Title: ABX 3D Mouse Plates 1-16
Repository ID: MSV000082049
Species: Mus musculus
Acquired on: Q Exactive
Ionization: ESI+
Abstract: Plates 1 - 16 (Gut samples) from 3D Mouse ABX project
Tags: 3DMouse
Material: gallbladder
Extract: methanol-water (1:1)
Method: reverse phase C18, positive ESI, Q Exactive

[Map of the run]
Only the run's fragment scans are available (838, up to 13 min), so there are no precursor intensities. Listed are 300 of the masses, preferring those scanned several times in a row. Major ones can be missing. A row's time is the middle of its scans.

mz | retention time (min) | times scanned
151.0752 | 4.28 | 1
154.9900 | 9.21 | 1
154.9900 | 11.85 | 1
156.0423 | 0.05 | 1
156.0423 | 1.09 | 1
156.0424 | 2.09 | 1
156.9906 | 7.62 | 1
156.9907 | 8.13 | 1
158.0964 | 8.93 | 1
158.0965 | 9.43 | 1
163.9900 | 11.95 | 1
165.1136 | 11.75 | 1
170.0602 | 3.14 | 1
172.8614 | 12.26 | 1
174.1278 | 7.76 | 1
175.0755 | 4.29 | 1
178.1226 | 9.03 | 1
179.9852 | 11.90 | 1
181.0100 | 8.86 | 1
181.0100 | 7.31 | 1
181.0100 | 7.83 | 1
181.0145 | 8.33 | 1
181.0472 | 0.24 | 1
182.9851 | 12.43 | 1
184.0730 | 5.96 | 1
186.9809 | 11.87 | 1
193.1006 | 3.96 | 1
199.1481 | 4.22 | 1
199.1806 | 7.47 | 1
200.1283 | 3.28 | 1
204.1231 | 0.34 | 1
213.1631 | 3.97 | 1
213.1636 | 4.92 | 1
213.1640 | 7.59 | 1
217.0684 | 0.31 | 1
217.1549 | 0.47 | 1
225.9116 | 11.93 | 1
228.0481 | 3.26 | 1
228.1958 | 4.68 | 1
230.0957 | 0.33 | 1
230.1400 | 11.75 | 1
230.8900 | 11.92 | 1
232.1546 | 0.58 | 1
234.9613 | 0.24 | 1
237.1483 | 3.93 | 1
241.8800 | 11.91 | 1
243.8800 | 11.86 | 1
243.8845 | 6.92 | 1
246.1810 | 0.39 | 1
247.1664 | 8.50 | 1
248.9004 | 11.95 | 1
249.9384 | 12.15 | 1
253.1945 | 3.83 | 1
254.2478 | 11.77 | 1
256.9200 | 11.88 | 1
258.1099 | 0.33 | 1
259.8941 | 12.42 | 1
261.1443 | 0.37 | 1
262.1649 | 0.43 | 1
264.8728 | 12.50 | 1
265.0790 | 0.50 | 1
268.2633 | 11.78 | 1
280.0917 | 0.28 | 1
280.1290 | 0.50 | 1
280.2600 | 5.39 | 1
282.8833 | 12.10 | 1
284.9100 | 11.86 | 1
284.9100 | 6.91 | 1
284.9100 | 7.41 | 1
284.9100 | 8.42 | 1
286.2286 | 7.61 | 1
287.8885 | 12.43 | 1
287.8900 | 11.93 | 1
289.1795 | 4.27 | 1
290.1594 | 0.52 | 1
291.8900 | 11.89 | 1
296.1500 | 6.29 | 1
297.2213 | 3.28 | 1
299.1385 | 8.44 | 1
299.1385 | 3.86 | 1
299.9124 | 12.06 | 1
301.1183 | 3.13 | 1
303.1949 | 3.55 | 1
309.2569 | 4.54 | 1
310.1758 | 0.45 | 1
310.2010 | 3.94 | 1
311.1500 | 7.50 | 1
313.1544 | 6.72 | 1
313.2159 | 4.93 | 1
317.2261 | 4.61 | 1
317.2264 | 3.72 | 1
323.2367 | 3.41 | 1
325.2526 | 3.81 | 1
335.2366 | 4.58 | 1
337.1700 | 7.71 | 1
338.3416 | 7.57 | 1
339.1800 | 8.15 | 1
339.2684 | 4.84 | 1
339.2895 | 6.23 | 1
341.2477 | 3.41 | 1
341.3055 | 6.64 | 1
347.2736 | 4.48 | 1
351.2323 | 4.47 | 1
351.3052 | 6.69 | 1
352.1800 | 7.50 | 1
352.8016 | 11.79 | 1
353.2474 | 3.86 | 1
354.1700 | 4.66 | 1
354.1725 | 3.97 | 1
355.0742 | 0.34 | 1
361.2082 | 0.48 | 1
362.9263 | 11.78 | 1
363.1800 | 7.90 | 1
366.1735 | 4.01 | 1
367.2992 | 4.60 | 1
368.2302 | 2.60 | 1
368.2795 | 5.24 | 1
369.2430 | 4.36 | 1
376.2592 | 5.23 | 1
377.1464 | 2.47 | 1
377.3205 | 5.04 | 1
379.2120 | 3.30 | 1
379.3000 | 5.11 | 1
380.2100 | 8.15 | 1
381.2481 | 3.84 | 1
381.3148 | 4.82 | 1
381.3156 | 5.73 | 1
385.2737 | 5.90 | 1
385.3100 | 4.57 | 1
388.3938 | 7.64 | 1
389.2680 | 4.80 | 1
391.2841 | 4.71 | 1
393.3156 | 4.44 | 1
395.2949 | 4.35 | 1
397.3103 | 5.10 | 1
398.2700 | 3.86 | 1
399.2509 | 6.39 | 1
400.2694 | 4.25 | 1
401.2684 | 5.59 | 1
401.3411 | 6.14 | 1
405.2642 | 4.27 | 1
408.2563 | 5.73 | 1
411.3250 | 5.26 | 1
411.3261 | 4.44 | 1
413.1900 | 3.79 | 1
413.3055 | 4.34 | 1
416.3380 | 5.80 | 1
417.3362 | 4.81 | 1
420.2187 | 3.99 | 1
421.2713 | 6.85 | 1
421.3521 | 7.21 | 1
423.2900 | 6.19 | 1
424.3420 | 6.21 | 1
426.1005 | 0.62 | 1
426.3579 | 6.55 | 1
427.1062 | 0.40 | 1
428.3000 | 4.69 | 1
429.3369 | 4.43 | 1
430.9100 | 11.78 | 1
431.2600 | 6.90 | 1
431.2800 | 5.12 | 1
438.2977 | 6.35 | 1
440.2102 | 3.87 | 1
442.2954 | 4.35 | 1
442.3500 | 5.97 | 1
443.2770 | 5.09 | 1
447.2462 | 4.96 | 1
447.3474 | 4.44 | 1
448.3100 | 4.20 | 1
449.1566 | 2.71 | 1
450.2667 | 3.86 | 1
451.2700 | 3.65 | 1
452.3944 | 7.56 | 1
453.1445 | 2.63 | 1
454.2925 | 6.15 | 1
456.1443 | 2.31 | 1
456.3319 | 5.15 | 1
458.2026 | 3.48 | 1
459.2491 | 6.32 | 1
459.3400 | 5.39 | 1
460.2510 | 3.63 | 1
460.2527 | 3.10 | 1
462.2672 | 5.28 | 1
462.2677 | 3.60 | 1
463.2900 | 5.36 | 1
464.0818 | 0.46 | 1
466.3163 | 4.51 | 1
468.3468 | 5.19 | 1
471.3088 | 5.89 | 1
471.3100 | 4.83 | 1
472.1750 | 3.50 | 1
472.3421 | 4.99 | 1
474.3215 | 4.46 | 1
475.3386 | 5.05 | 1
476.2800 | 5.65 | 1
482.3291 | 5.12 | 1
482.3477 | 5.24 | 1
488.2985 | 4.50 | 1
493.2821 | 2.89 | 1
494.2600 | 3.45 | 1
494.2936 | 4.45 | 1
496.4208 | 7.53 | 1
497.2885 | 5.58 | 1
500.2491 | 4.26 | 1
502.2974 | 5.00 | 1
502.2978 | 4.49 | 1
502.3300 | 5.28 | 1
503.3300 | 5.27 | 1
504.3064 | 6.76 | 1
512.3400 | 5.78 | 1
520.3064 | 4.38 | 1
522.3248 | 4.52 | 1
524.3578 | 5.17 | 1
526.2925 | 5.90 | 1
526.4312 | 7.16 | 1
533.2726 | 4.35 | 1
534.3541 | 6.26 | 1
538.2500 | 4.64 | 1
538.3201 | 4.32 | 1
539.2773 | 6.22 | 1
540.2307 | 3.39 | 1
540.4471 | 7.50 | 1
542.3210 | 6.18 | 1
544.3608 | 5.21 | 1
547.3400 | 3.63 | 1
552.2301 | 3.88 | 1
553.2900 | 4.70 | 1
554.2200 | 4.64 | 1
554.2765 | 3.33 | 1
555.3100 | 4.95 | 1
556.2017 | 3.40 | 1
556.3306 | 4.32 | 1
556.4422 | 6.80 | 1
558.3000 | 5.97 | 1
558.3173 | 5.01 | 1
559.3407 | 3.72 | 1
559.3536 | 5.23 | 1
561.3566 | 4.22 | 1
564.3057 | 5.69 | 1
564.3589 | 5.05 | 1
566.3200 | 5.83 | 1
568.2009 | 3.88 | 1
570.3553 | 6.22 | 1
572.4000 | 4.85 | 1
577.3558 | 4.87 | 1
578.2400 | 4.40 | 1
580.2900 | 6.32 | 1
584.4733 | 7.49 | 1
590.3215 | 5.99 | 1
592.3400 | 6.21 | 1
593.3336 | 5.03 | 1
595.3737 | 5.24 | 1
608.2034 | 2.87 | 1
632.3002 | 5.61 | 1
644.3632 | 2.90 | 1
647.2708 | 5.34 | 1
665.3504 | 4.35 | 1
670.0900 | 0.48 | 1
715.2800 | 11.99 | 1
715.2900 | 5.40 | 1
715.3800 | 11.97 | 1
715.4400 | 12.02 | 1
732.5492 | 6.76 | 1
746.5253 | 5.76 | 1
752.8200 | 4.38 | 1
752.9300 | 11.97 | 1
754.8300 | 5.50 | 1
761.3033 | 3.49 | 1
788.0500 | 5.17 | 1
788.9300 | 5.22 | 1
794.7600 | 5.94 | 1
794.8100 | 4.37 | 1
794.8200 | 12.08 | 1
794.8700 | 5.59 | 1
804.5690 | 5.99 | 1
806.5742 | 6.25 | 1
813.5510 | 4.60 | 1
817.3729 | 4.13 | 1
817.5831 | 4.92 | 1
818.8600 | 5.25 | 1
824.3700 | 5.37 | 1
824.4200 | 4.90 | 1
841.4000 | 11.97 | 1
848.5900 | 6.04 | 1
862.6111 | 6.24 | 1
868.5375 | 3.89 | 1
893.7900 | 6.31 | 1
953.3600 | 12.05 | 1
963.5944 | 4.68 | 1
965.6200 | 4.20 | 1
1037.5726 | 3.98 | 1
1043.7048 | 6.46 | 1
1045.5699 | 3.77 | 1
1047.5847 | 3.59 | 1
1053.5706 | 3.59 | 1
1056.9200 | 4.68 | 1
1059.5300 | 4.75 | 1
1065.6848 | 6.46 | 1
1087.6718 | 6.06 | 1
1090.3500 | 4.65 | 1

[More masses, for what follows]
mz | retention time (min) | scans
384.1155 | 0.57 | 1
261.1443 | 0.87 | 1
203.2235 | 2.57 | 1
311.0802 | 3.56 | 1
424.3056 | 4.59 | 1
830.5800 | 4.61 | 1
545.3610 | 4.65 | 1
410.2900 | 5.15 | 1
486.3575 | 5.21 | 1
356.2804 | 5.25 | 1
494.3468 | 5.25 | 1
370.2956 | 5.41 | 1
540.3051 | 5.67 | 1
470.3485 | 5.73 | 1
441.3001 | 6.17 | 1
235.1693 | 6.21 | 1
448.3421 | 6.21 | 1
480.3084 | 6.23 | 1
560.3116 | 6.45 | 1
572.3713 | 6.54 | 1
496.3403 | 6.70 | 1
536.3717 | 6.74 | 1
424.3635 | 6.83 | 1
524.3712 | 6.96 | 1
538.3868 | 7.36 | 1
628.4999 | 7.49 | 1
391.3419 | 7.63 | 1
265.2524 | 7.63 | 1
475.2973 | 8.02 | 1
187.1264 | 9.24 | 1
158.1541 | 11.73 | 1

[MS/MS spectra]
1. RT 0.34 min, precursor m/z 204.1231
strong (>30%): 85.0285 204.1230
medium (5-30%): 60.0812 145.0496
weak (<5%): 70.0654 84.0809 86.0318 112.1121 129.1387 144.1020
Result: [M]+, C9H18NO4, CC(=O)OC(CC(=O)O)C[N+](C)(C)C, Acetylcarnitine [level 2]. Class: Lipids and lipid-like molecules / Fatty Acyls.
Peaks: 204.1230: precursor; 145.0496: C6H9O4+ (*CC(CC(=O)O)OC(C)=O); 144.1020: C7H14NO2+ loss of C2H4O2; 85.0285: C4H5O2+ acylcarnitine marker; 60.0812: C3H10N+ protonated trimethylamine

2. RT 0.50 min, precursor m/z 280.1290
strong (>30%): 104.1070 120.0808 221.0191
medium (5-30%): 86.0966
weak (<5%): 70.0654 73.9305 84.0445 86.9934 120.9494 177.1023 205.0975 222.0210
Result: Likely Phe-Gly-Gly, NC(Cc1ccccc1)C(=O)NCC(=O)NCC(=O)O or a close isomer (C13H17N3O4, [M+H]+).
Peaks: 205.0975: C11H13N2O2+ loss of C2H5NO2; 120.0808: C8H10N+; 104.1070: C5H14NO+; 86.0966: C5H12N+

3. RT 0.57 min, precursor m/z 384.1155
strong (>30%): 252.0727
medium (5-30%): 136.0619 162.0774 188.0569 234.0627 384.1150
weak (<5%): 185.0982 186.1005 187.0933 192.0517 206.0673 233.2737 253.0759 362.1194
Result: C14H17N5O8, seen as [M+H]+. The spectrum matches S-N6-succinyladenosine, n1cn(C2OC(CO)C(O)C2O)c2ncnc(NC(CC(=O)O)C(=O)O)c12 (MSI level 2). Compound class: Nucleosides, nucleotides, and analogues > Purine nucleosides.
Peaks: 384.1150: precursor; 252.0727: C9H10N5O4+ (*n1cnc2c(NC(CC(=O)O)C(=O)O)ncnc21); 234.0627: C9H8N5O3+; 206.0673: C8H8N5O2+; 192.0517: C7H6N5O2+; 188.0569: C8H6N5O+; 162.0774: C7H8N5+; 136.0619: C5H6N5+ protonated adenine

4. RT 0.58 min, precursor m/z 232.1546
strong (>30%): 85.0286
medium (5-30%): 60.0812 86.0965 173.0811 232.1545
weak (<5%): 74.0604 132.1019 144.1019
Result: acylcarnitine; CAR 4:0; C11H21NO4; [M+H]+. Branching and the place of the chain on the backbone are not determined.
Peaks: 232.1545: precursor; 173.0811: C8H13O4+ loss of C3H9N; 86.0965: C5H12N+; 85.0286: C4H5O2+; 60.0812: C3H10N+

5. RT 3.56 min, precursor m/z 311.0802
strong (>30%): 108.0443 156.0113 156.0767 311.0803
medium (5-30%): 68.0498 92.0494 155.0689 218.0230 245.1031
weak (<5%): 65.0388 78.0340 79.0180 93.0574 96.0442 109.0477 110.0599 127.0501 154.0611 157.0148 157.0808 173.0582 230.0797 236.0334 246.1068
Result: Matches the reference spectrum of Sulfadimethoxine. Formula C12H14N4O4S, ion [M+H]+, structure COc1cc(NS(=O)(=O)c2ccc(N)cc2)nc(OC)n1. Ambiguous: Sulfadoxine (COc1ncnc(NS(=O)(=O)c2ccc(N)cc2)c1OC) fits too. Belongs to Benzenoids / Benzene and substituted derivatives.
Peaks: 311.0803: precursor; 245.1031: C12H13N4O2+ loss of H2O2S; 218.0230: C6H8N3O4S+ loss of C6H7N; 156.0767: C6H10N3O2+; 156.0113: C6H6NO2S+; 154.0611: C6H8N3O2+; 127.0501: C5H7N2O2+; 110.0599: C6H8NO+; 108.0443: C6H6NO+; 92.0494: C6H6N+; 65.0388: C5H5+

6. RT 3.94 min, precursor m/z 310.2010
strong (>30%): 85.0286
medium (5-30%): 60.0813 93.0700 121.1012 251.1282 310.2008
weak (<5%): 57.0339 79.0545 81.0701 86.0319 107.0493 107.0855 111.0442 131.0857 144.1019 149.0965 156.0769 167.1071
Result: Lipid: CAR 10:3 (C17H27NO4, [M+H]+). The chain is known only by its carbons and double bonds.
Peaks: 310.2008: precursor; 251.1282: C14H19O4+ loss of C3H9N; 149.0965: C10H13O+; 121.1012: C9H13+; 93.0700: C7H9+; 85.0286: C4H5O2+; 60.0813: C3H10N+

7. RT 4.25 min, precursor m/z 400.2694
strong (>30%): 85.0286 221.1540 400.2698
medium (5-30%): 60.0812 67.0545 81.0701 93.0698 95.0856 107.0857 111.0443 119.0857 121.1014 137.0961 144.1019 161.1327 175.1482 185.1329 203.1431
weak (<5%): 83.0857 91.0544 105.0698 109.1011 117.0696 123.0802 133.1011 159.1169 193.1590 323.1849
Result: acylcarnitine; CAR 14:2;O2; C21H37NO6; [M+H]+.
Peaks: 400.2698: precursor; 323.1849: C18H27O5+; 221.1540: C14H21O2+; 203.1431: C14H19O+; 185.1329: C14H17+; 175.1482: C13H19+; 161.1327: C12H17+; 144.1019: C7H14NO2+; 137.0961: C9H13O+; 133.1011: C10H13+; 123.0802: C8H11O+; 121.1014: C9H13+; 119.0857: C9H11+; 111.0443: C6H7O2+; 109.1011: C8H13+; 107.0857: C8H11+; 95.0856: C7H11+; 93.0698: C7H9+; 85.0286: C4H5O2+; 81.0701: C6H9+; 67.0545: C5H7+; 60.0812: C3H10N+

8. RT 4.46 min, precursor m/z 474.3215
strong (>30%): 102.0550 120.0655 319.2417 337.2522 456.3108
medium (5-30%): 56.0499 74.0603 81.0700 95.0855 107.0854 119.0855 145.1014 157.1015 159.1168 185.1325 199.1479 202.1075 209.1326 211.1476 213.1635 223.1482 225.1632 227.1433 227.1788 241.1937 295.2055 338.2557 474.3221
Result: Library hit: Thr-CA; C28H47NO7; [M+H-2H2O]+; CC(O)C(NC(=O)CCC(C)C1CCC2C3C(O)CC4CC(O)CCC4(C)C3CC(O)C12C)C(=O)O. Could also be Thr-bMCA (CC(O)C(NC(=O)CCC(C)C1CCC2C3C(O)C(O)C4CC(O)CCC4(C)C3CCC12C)C(=O)O).
Peaks: 474.3221: precursor; 456.3108: C28H42NO4+ loss of H2O; 337.2522: C24H33O+; 295.2055: C21H27O+; 227.1788: C17H23+; 227.1433: C16H19O+; 225.1632: C17H21+; 223.1482: C17H19+; 213.1635: C16H21+; 211.1476: C16H19+; 209.1326: C16H17+; 202.1075: C9H16NO4+; 199.1479: C15H19+; 185.1325: C14H17+; 159.1168: C12H15+; 157.1015: C12H13+; 145.1014: C11H13+; 120.0655: C4H10NO3+; 107.0854: C8H11+; 102.0550: C4H8NO2+; 95.0855: C7H11+; 81.0700: C6H9+

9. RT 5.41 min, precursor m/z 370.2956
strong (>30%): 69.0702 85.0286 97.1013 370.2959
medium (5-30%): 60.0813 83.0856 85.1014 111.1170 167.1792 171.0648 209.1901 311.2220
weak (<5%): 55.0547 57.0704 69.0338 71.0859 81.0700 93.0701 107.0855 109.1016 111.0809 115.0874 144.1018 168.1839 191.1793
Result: Level 3: CAR 14:1 | C21H39NO4 | [M+H]+.
Peaks: 370.2959: precursor; 311.2220: C18H31O4+ loss of C3H9N; 209.1901: C14H25O+; 171.0648: C8H11O4+; 167.1792: C12H23+; 111.1170: C8H15+; 97.1013: C7H13+; 85.1014: C6H13+; 85.0286: C4H5O2+; 83.0856: C6H11+; 71.0859: C5H11+; 69.0702: C5H9+; 60.0813: C3H10N+

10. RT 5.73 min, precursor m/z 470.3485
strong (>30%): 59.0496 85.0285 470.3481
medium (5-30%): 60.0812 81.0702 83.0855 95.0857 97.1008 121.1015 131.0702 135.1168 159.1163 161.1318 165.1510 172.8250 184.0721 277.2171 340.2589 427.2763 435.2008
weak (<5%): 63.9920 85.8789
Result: Level 3: CAR 19:2;O2 | C26H47NO6 | [M+H]+.
Peaks: 470.3481: precursor; 277.2171: C18H29O2+; 161.1318: C12H17+; 159.1163: C12H15+; 135.1168: C10H15+; 131.0702: C6H11O3+; 121.1015: C9H13+; 97.1008: C7H13+; 95.0857: C7H11+; 85.0285: C4H5O2+; 83.0855: C6H11+; 81.0702: C6H9+; 60.0812: C3H10N+; 59.0496: C3H7O+

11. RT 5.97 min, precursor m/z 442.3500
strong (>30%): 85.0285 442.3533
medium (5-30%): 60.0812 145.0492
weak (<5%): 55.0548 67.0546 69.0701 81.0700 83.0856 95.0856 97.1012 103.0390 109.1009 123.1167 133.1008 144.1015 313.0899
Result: Lipid CAR 18:1;O (C25H47NO5, [M+H]+); chains and positions are not fixed.
Peaks: 442.3533: precursor; 145.0492: C6H9O4+; 85.0285: C4H5O2+; 81.0700: C6H9+; 60.0812: C3H10N+

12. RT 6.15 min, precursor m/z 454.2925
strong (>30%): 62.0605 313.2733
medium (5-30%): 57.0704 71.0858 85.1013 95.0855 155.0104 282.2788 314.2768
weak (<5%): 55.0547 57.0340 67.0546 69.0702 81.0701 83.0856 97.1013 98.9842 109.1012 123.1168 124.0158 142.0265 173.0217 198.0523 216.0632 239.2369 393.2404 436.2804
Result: Fragments are those of a lysophosphatidylethanolamine. Mass fits LPE 16:0, C21H44NO7P, as [M+H]+.
Peaks: 313.2733: C19H37O3+; 282.2788: C18H36NO+; 155.0104: C3H8O5P+; 109.1012: C8H13+; 95.0855: C7H11+; 85.1013: C6H13+; 83.0856: C6H11+; 81.0701: C6H9+; 71.0858: C5H11+; 62.0605: C2H8NO+; 57.0704: C4H9+

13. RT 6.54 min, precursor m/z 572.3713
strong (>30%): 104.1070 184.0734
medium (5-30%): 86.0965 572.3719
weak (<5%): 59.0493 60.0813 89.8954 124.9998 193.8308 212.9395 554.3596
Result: LPC 22:4, C30H54NO7P, [M+H]+; lysophosphatidylcholine by its class-specific fragments.
Peaks: 572.3719: precursor; 184.0734: C5H15NO4P+; 124.9998: C2H6O4P+; 104.1070: C5H14NO+; 86.0965: C5H12N+; 60.0813: C3H10N+

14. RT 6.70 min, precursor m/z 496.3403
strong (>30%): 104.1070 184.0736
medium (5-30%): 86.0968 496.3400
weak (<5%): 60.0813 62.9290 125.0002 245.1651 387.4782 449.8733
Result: Fragments are those of a lysophosphatidylcholine. Mass fits LPC 16:0, C24H50NO7P, as [M+H]+.
Peaks: 496.3400: precursor; 184.0736: C5H15NO4P+; 104.1070: C5H14NO+; 86.0968: C5H12N+

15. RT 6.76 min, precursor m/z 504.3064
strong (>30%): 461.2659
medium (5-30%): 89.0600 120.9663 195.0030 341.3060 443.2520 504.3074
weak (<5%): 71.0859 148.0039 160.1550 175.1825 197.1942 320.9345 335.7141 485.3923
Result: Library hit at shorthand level: LPE 18:0 | C23H48NO7P | [M+Na]+. (lysophosphatidylethanolamine).
Peaks: 504.3074: precursor; 461.2659: C21H43NaO7P+ loss of C2H5N; 443.2520: C21H41NaO6P+ loss of C2H7NO; 341.3060: C21H41O3+; 195.0030: C3H9NaO6P+

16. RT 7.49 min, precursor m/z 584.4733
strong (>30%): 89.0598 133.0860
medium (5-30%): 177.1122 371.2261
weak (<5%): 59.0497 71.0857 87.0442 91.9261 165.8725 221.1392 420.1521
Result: Tentatively CCCCCCCCCCCCCCOCCOCCOCCOCCOCCOCCOCCOCCO or a related isomer (C30H62O9, [M+NH4]+). Likely class: Organooxygen compounds.
Peaks: 177.1122: C8H17O4+; 133.0860: C6H13O3+; 89.0598: C4H9O2+

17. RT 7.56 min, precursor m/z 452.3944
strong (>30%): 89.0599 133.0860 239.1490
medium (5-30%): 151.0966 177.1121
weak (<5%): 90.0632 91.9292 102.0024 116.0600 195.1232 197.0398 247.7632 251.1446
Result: Likely CCCCCCCCCCCCCCOCCOCCOCCOCCOCCO or a close isomer (C24H50O6, [M+NH4]+). Likely class: Organooxygen compounds.
Peaks: 239.1490: C10H23O6+; 151.0966: C6H15O4+

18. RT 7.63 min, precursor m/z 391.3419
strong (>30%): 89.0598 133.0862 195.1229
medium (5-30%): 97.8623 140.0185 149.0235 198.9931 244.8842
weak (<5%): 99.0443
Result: Likely 2-[2-[2-(2-tetradecoxyethoxy)ethoxy]ethoxy]ethanol, CCCCCCCCCCCCCCOCCOCCOCCOCCO or a close isomer (C22H46O5, [M+H]+). Likely class: Organooxygen compounds.
Peaks: 195.1229: C8H19O5+; 99.0443: C5H7O2+

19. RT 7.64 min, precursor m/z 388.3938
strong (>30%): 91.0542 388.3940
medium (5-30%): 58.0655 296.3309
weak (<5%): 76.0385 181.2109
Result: [M]+ of C27H50N: N-Benzyldimethylstearyl ammonium, CCCCCCCCCCCCCCCCCC[N+](C)(C)Cc1ccccc1, or an isomer much like it. Likely class: Benzene and substituted derivatives.
Peaks: 388.3940: precursor; 296.3309: C20H42N+ loss of C7H8; 91.0542: C7H7+; 58.0655: C3H8N+

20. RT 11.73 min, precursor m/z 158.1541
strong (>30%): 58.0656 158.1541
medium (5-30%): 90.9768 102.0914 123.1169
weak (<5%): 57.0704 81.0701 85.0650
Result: [M+H]+ of C9H19NO, probably 2,2,6,6-Tetramethyl-4-piperidinol, CC1(C)CC(O)CC(C)(C)N1.
Ranked candidates for C9H19NO [M+H]+: 0.76 2,2,6,6-Tetramethyl-4-piperidinol, CC1(C)CC(O)CC(C)(C)N1; 0.24 not listed
Peaks: 158.1541: precursor; 123.1169: C9H15+ loss of H2O + NH3; 102.0914: C5H12NO+ loss of C4H8; 85.0650: C5H9O+ loss of C4H11N; 81.0701: C6H9+; 58.0656: C3H8N+; 57.0704: C4H9+

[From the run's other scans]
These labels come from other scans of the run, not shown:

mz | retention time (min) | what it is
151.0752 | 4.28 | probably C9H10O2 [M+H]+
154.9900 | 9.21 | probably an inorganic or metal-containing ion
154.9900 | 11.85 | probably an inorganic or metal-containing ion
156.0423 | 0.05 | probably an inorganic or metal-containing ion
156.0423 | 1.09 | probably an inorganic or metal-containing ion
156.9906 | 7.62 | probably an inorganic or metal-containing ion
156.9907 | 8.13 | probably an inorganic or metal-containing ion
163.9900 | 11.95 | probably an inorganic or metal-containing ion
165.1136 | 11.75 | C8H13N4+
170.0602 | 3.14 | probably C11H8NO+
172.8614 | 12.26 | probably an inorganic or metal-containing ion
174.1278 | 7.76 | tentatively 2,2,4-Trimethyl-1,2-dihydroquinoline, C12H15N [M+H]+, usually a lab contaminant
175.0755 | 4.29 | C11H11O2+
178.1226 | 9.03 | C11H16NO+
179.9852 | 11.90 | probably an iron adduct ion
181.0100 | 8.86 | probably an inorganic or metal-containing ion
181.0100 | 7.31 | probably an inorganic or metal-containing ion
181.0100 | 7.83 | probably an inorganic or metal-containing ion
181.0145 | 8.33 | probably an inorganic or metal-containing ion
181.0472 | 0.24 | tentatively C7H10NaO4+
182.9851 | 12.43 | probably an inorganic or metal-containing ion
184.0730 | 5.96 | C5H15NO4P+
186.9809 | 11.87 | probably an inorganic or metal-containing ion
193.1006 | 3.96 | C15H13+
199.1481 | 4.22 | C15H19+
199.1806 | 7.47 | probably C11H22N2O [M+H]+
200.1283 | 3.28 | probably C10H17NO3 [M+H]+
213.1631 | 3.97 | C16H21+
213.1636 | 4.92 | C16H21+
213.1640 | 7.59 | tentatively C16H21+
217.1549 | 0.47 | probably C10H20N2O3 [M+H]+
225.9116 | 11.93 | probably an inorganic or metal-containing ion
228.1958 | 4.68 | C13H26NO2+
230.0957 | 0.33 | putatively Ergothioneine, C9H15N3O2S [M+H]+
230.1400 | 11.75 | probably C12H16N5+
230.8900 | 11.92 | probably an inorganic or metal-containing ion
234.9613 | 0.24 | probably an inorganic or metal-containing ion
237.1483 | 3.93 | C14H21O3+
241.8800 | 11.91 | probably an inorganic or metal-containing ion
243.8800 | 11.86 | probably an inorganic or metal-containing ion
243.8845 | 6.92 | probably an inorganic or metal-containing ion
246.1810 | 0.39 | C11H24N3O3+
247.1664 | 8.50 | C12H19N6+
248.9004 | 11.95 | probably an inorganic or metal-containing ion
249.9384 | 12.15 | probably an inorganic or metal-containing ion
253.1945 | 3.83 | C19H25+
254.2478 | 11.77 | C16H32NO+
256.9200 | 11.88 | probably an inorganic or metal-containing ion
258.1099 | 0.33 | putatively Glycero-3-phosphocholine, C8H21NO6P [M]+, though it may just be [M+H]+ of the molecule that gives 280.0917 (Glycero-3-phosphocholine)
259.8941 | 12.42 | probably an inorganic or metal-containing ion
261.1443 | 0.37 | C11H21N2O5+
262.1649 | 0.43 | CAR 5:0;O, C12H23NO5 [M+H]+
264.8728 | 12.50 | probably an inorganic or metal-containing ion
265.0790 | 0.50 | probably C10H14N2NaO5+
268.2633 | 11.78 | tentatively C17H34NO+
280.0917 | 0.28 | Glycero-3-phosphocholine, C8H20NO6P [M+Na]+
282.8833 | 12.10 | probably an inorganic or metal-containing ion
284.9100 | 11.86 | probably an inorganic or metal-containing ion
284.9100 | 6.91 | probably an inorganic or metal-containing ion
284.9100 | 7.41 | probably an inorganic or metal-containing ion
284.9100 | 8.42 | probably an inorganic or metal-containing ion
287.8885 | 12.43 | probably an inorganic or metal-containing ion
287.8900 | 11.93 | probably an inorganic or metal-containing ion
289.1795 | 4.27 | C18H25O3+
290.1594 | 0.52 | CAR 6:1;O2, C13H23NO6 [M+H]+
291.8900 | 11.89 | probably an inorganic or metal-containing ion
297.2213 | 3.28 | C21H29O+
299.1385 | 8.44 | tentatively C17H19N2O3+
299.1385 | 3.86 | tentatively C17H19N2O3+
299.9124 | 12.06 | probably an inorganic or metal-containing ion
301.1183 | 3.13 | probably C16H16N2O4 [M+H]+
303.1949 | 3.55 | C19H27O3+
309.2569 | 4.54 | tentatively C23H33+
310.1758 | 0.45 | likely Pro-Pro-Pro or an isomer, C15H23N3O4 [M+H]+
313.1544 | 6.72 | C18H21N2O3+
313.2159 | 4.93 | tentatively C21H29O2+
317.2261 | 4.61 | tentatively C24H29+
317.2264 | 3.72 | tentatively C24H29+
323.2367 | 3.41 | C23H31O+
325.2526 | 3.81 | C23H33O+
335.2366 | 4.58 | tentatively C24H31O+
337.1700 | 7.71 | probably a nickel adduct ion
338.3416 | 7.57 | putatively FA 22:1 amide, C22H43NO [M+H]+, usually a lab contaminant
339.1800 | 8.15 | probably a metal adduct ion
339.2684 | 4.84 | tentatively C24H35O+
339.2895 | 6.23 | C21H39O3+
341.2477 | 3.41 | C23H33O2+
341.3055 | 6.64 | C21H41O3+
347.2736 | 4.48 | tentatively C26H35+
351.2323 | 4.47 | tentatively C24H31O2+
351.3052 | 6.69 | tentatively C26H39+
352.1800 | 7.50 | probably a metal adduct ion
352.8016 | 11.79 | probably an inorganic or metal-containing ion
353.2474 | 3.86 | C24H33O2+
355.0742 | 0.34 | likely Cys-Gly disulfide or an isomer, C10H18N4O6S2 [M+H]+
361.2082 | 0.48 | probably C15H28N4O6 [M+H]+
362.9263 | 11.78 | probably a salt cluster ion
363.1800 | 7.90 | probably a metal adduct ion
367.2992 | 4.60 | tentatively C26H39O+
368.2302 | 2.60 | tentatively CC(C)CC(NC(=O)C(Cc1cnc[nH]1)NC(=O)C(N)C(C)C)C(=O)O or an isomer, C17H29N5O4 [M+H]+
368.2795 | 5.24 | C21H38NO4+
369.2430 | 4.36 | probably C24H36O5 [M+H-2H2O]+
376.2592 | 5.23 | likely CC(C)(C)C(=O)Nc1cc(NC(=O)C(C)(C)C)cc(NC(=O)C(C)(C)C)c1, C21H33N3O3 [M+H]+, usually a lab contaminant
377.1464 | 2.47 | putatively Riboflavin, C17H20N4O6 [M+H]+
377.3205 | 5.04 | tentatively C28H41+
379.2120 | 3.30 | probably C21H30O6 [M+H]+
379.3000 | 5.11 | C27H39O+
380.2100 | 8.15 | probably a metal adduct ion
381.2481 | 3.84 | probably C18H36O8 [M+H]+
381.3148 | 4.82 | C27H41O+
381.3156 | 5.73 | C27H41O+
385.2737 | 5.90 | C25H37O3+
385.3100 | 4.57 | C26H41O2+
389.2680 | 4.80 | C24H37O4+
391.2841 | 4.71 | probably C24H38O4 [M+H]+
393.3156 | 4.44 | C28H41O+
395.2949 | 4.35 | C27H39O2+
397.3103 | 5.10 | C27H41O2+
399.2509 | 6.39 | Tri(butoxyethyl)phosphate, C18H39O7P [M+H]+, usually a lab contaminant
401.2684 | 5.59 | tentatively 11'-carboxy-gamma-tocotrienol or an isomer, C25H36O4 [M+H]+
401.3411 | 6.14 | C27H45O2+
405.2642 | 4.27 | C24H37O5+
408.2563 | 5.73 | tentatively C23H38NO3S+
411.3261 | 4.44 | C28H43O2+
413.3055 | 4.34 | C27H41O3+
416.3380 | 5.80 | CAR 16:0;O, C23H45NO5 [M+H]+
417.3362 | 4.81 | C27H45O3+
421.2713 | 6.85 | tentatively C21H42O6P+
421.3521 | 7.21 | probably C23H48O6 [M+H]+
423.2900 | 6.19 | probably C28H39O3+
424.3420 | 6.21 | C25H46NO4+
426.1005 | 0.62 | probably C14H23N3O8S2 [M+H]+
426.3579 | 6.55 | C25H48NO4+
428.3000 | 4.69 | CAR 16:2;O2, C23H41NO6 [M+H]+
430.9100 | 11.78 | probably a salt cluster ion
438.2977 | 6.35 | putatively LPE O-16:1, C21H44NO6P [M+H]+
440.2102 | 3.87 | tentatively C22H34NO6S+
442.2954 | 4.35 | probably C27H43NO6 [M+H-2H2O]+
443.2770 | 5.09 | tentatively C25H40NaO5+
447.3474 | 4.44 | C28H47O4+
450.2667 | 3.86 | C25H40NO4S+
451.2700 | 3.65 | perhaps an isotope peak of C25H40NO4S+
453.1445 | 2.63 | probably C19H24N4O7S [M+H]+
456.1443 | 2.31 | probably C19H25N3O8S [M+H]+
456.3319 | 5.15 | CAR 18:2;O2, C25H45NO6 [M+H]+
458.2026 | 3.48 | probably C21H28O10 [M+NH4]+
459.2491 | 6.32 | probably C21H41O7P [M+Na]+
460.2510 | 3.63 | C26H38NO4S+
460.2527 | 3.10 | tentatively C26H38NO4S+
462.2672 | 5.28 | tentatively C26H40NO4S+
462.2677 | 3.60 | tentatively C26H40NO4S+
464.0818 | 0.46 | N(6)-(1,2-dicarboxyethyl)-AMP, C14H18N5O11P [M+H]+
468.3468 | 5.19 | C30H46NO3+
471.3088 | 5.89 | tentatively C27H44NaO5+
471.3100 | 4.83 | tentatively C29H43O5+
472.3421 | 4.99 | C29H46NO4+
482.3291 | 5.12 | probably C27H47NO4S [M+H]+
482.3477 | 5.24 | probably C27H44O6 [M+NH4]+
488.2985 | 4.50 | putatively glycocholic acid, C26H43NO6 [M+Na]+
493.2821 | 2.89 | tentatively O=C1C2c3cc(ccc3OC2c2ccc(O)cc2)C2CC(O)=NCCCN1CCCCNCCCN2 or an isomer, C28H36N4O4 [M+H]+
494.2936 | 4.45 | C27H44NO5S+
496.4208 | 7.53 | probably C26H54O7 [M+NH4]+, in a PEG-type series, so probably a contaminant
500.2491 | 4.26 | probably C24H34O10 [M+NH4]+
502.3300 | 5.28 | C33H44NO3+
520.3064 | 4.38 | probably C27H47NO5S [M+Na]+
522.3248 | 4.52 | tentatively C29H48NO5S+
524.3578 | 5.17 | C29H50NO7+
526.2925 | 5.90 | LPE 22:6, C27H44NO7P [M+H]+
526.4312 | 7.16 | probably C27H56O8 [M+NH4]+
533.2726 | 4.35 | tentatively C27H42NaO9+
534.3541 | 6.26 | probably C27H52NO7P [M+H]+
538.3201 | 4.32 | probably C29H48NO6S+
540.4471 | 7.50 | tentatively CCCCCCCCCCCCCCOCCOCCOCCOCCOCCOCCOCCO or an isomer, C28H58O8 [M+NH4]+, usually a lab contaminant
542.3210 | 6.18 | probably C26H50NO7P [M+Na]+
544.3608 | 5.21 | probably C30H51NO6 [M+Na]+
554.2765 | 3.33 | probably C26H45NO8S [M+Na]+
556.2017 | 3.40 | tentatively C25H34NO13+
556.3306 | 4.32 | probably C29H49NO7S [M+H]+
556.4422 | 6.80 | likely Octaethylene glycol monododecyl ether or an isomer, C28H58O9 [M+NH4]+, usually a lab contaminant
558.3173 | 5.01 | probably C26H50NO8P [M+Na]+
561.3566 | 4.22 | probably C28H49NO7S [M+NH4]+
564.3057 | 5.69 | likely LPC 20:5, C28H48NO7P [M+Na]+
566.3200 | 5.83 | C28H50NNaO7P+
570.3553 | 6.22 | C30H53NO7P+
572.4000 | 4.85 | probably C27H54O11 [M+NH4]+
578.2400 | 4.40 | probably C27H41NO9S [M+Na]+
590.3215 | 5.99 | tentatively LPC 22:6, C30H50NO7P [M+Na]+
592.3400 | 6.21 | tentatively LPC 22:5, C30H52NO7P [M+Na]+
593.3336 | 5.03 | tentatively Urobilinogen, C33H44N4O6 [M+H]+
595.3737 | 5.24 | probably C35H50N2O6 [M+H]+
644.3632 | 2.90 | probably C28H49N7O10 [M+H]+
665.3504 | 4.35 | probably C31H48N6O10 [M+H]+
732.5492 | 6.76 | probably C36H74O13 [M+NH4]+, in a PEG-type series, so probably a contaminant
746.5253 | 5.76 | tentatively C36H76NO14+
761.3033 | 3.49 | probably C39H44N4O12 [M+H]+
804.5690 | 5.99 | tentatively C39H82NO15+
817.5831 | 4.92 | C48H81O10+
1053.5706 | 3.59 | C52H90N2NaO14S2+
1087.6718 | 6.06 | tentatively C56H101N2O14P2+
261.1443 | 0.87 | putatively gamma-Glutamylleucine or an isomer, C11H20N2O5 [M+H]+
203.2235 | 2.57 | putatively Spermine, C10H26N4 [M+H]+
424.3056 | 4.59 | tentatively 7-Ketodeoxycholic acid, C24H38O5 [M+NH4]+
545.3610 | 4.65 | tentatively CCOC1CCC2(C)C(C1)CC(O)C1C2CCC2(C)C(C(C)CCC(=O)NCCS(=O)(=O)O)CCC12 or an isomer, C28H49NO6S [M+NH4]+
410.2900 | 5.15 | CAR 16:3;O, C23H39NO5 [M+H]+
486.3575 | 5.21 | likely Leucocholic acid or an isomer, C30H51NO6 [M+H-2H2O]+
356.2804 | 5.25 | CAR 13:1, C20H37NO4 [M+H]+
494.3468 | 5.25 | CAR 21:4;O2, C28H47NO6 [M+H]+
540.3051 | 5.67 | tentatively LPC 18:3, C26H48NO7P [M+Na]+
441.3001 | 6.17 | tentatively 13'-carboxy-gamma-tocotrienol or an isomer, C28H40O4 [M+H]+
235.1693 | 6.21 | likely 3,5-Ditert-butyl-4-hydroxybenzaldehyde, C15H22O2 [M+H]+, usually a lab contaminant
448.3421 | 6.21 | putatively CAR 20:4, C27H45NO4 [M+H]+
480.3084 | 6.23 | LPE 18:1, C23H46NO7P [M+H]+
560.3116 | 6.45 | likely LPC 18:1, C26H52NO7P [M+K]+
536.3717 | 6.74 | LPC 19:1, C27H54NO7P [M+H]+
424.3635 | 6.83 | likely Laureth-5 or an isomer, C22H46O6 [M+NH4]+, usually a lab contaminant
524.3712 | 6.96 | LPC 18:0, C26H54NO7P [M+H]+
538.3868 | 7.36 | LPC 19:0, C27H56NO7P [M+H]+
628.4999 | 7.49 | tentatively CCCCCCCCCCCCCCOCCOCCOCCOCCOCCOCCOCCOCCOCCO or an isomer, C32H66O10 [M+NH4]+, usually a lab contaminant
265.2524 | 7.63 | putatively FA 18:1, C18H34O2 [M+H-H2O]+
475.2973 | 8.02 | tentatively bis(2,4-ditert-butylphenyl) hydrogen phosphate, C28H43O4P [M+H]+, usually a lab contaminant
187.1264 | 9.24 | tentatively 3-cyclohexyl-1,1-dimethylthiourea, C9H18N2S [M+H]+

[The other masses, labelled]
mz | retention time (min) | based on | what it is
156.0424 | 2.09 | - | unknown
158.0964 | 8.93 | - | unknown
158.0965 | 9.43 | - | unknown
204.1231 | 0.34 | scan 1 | putatively Acetylcarnitine, C9H18NO4 [M]+
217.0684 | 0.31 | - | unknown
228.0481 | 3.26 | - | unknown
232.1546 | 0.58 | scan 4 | CAR 4:0, C11H21NO4 [M+H]+
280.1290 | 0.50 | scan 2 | likely Phe-Gly-Gly or an isomer, C13H17N3O4 [M+H]+
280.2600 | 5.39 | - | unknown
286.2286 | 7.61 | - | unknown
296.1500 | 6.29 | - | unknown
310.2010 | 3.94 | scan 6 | CAR 10:3, C17H27NO4 [M+H]+
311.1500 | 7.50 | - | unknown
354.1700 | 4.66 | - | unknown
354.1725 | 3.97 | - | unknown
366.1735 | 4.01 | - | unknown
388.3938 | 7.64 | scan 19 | N-Benzyldimethylstearyl ammonium or an isomer, C27H50N [M]+, usually a lab contaminant
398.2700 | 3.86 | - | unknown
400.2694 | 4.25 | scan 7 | CAR 14:2;O2, C21H37NO6 [M+H]+
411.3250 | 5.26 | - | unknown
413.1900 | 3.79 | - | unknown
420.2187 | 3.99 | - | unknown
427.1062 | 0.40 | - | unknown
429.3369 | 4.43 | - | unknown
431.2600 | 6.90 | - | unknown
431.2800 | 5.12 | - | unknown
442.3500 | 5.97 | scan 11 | CAR 18:1;O, C25H47NO5 [M+H]+
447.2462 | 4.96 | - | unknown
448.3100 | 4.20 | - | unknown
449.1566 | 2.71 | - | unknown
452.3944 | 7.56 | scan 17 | likely CCCCCCCCCCCCCCOCCOCCOCCOCCOCCO or an isomer, C24H50O6 [M+NH4]+, usually a lab contaminant
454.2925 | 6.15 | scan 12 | LPE 16:0, C21H44NO7P [M+H]+
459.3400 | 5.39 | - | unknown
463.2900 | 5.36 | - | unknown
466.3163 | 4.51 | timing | probably [M+H]+ of the molecule that gives 488.2985 (putatively glycocholic acid)
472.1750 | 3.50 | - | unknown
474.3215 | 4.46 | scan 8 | putatively Thr-CA or an isomer, C28H47NO7 [M+H-2H2O]+
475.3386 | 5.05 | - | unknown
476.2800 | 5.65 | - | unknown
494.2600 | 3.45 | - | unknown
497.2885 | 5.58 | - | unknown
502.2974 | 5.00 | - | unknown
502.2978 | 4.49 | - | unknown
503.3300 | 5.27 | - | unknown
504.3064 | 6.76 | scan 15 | putatively LPE 18:0, C23H48NO7P [M+Na]+
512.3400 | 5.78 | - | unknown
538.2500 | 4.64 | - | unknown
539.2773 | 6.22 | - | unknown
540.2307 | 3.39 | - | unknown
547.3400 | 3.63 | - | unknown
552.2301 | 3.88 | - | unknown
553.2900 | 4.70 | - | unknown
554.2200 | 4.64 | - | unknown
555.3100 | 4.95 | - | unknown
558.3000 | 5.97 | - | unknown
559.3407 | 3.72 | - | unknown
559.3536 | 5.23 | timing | probably [M+H-2H2O]+ of the molecule that gives 595.3737 (C35H50N2O6)
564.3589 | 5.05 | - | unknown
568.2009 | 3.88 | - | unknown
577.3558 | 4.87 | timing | probably [M+Na]+ of the molecule that gives 572.4000 (C27H54O11)
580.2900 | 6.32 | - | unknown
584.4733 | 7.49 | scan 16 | tentatively CCCCCCCCCCCCCCOCCOCCOCCOCCOCCOCCOCCOCCO or an isomer, C30H62O9 [M+NH4]+, usually a lab contaminant
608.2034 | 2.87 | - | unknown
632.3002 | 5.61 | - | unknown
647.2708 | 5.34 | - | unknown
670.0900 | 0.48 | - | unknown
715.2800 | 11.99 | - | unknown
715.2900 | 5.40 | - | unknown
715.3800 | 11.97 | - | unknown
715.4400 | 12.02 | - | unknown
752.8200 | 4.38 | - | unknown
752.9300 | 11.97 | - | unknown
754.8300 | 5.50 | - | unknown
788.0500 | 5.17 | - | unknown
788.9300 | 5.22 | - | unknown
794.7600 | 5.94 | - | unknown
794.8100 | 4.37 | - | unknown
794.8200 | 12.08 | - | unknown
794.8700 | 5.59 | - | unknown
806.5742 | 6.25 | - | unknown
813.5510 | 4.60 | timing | probably [2M+H]+ of the molecule that gives 424.3056 (tentatively 7-Ketodeoxycholic acid)
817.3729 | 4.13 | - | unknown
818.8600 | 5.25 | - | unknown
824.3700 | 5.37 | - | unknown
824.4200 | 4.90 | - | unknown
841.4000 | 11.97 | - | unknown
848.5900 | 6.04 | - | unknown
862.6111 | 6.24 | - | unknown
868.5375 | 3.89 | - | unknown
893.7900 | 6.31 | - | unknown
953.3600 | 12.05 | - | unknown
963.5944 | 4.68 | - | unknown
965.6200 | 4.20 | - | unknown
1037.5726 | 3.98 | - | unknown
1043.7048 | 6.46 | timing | probably [2M+H]+ of the molecule that gives 560.3116 (likely LPC 18:1)
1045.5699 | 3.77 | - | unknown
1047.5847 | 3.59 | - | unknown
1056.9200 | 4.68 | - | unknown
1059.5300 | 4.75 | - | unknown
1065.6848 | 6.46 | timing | probably [2M+Na]+ of the molecule that gives 560.3116 (likely LPC 18:1)
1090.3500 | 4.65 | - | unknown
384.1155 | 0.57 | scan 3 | putatively S-N6-succinyladenosine, C14H17N5O8 [M+H]+
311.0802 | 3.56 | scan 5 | putatively Sulfadimethoxine or an isomer, C12H14N4O4S [M+H]+, often an added standard
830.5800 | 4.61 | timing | probably [2M+NH4]+ of the molecule that gives 424.3056 (tentatively 7-Ketodeoxycholic acid)
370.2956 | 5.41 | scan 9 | CAR 14:1, C21H39NO4 [M+H]+
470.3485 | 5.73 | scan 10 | CAR 19:2;O2, C26H47NO6 [M+H]+
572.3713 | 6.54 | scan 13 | LPC 22:4, C30H54NO7P [M+H]+
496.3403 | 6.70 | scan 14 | LPC 16:0, C24H50NO7P [M+H]+
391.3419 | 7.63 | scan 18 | likely 2-[2-[2-(2-tetradecoxyethoxy)ethoxy]ethoxy]ethanol or an isomer, C22H46O5 [M+H]+, usually a lab contaminant
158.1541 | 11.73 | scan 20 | likely 2,2,6,6-Tetramethyl-4-piperidinol, C9H19NO [M+H]+, usually a lab contaminant

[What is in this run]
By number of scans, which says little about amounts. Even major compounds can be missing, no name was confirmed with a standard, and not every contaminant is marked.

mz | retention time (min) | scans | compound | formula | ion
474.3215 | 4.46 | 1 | putatively Thr-CA or an isomer | C28H47NO7 | [M+H-2H2O]+
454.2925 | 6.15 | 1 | LPE 16:0 | C21H44NO7P | [M+H]+
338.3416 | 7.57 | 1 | putatively FA 22:1 amide, usually a lab contaminant | C22H43NO | [M+H]+
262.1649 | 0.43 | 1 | CAR 5:0;O | C12H23NO5 | [M+H]+
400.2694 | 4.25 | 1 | CAR 14:2;O2 | C21H37NO6 | [M+H]+
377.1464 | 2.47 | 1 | putatively Riboflavin | C17H20N4O6 | [M+H]+
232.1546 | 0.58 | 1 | CAR 4:0 | C11H21NO4 | [M+H]+
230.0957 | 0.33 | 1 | putatively Ergothioneine | C9H15N3O2S | [M+H]+
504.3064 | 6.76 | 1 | putatively LPE 18:0 | C23H48NO7P | [M+Na]+
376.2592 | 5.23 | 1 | likely CC(C)(C)C(=O)Nc1cc(NC(=O)C(C)(C)C)cc(NC(=O)C(C)(C)C)c1, usually a lab contaminant | C21H33N3O3 | [M+H]+
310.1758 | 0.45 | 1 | likely Pro-Pro-Pro or an isomer | C15H23N3O4 | [M+H]+
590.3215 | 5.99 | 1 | tentatively LPC 22:6 | C30H50NO7P | [M+Na]+
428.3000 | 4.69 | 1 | CAR 16:2;O2 | C23H41NO6 | [M+H]+
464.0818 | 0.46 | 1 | N(6)-(1,2-dicarboxyethyl)-AMP | C14H18N5O11P | [M+H]+
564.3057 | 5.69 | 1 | likely LPC 20:5 | C28H48NO7P | [M+Na]+
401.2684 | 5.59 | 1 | tentatively 11'-carboxy-gamma-tocotrienol or an isomer | C25H36O4 | [M+H]+
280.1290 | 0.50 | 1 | likely Phe-Gly-Gly or an isomer | C13H17N3O4 | [M+H]+
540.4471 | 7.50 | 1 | tentatively CCCCCCCCCCCCCCOCCOCCOCCOCCOCCOCCOCCO or an isomer, usually a lab contaminant | C28H58O8 | [M+NH4]+
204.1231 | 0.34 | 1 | putatively Acetylcarnitine | C9H18NO4 | [M]+
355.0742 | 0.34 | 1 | likely Cys-Gly disulfide or an isomer | C10H18N4O6S2 | [M+H]+
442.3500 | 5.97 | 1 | CAR 18:1;O | C25H47NO5 | [M+H]+
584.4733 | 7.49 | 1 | tentatively CCCCCCCCCCCCCCOCCOCCOCCOCCOCCOCCOCCOCCO or an isomer, usually a lab contaminant | C30H62O9 | [M+NH4]+
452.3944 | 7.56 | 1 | likely CCCCCCCCCCCCCCOCCOCCOCCOCCOCCO or an isomer, usually a lab contaminant | C24H50O6 | [M+NH4]+
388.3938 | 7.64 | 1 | N-Benzyldimethylstearyl ammonium or an isomer, usually a lab contaminant | C27H50N | [M]+
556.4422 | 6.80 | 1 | likely Octaethylene glycol monododecyl ether or an isomer, usually a lab contaminant | C28H58O9 | [M+NH4]+
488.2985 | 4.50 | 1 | putatively glycocholic acid | C26H43NO6 | [M+Na]+
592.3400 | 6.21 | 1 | tentatively LPC 22:5 | C30H52NO7P | [M+Na]+
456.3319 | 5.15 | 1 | CAR 18:2;O2 | C25H45NO6 | [M+H]+
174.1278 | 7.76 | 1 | tentatively 2,2,4-Trimethyl-1,2-dihydroquinoline, usually a lab contaminant | C12H15N | [M+H]+
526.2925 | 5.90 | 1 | LPE 22:6 | C27H44NO7P | [M+H]+
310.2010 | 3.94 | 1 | CAR 10:3 | C17H27NO4 | [M+H]+
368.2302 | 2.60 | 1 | tentatively CC(C)CC(NC(=O)C(Cc1cnc[nH]1)NC(=O)C(N)C(C)C)C(=O)O or an isomer | C17H29N5O4 | [M+H]+
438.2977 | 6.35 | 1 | putatively LPE O-16:1 | C21H44NO6P | [M+H]+
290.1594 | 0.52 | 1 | CAR 6:1;O2 | C13H23NO6 | [M+H]+
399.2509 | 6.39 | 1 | Tri(butoxyethyl)phosphate, usually a lab contaminant | C18H39O7P | [M+H]+
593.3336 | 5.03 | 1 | tentatively Urobilinogen | C33H44N4O6 | [M+H]+
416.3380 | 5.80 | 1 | CAR 16:0;O | C23H45NO5 | [M+H]+
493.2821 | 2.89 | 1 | tentatively O=C1C2c3cc(ccc3OC2c2ccc(O)cc2)C2CC(O)=NCCCN1CCCCNCCCN2 or an isomer | C28H36N4O4 | [M+H]+
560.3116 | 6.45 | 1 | likely LPC 18:1 | C26H52NO7P | [M+K]+
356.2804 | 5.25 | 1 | CAR 13:1 | C20H37NO4 | [M+H]+
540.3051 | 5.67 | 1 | tentatively LPC 18:3 | C26H48NO7P | [M+Na]+
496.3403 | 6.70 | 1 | LPC 16:0 | C24H50NO7P | [M+H]+
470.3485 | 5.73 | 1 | CAR 19:2;O2 | C26H47NO6 | [M+H]+
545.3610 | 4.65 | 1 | tentatively CCOC1CCC2(C)C(C1)CC(O)C1C2CCC2(C)C(C(C)CCC(=O)NCCS(=O)(=O)O)CCC12 or an isomer | C28H49NO6S | [M+NH4]+
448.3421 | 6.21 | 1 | putatively CAR 20:4 | C27H45NO4 | [M+H]+
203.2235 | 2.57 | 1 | putatively Spermine | C10H26N4 | [M+H]+
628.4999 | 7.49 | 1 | tentatively CCCCCCCCCCCCCCOCCOCCOCCOCCOCCOCCOCCOCCOCCO or an isomer, usually a lab contaminant | C32H66O10 | [M+NH4]+
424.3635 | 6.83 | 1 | likely Laureth-5 or an isomer, usually a lab contaminant | C22H46O6 | [M+NH4]+
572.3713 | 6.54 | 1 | LPC 22:4 | C30H54NO7P | [M+H]+
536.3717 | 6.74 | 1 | LPC 19:1 | C27H54NO7P | [M+H]+
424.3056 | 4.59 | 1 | tentatively 7-Ketodeoxycholic acid | C24H38O5 | [M+NH4]+
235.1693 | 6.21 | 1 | likely 3,5-Ditert-butyl-4-hydroxybenzaldehyde, usually a lab contaminant | C15H22O2 | [M+H]+
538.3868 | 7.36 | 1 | LPC 19:0 | C27H56NO7P | [M+H]+
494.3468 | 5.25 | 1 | CAR 21:4;O2 | C28H47NO6 | [M+H]+
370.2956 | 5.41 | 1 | CAR 14:1 | C21H39NO4 | [M+H]+
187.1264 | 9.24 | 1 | tentatively 3-cyclohexyl-1,1-dimethylthiourea | C9H18N2S | [M+H]+
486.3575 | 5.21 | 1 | likely Leucocholic acid or an isomer | C30H51NO6 | [M+H-2H2O]+
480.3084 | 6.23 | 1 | LPE 18:1 | C23H46NO7P | [M+H]+
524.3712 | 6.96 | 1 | LPC 18:0 | C26H54NO7P | [M+H]+
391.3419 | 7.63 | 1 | likely 2-[2-[2-(2-tetradecoxyethoxy)ethoxy]ethoxy]ethanol or an isomer, usually a lab contaminant | C22H46O5 | [M+H]+
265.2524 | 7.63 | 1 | putatively FA 18:1 | C18H34O2 | [M+H-H2O]+
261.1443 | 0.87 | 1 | putatively gamma-Glutamylleucine or an isomer | C11H20N2O5 | [M+H]+
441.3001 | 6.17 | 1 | tentatively 13'-carboxy-gamma-tocotrienol or an isomer | C28H40O4 | [M+H]+
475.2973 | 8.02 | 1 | tentatively bis(2,4-ditert-butylphenyl) hydrogen phosphate, usually a lab contaminant | C28H43O4P | [M+H]+
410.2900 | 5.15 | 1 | CAR 16:3;O | C23H39NO5 | [M+H]+
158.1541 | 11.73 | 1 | likely 2,2,6,6-Tetramethyl-4-piperidinol, usually a lab contaminant | C9H19NO | [M+H]+
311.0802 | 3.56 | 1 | putatively Sulfadimethoxine or an isomer, often an added standard | C12H14N4O4S | [M+H]+
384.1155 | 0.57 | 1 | putatively S-N6-succinyladenosine | C14H17N5O8 | [M+H]+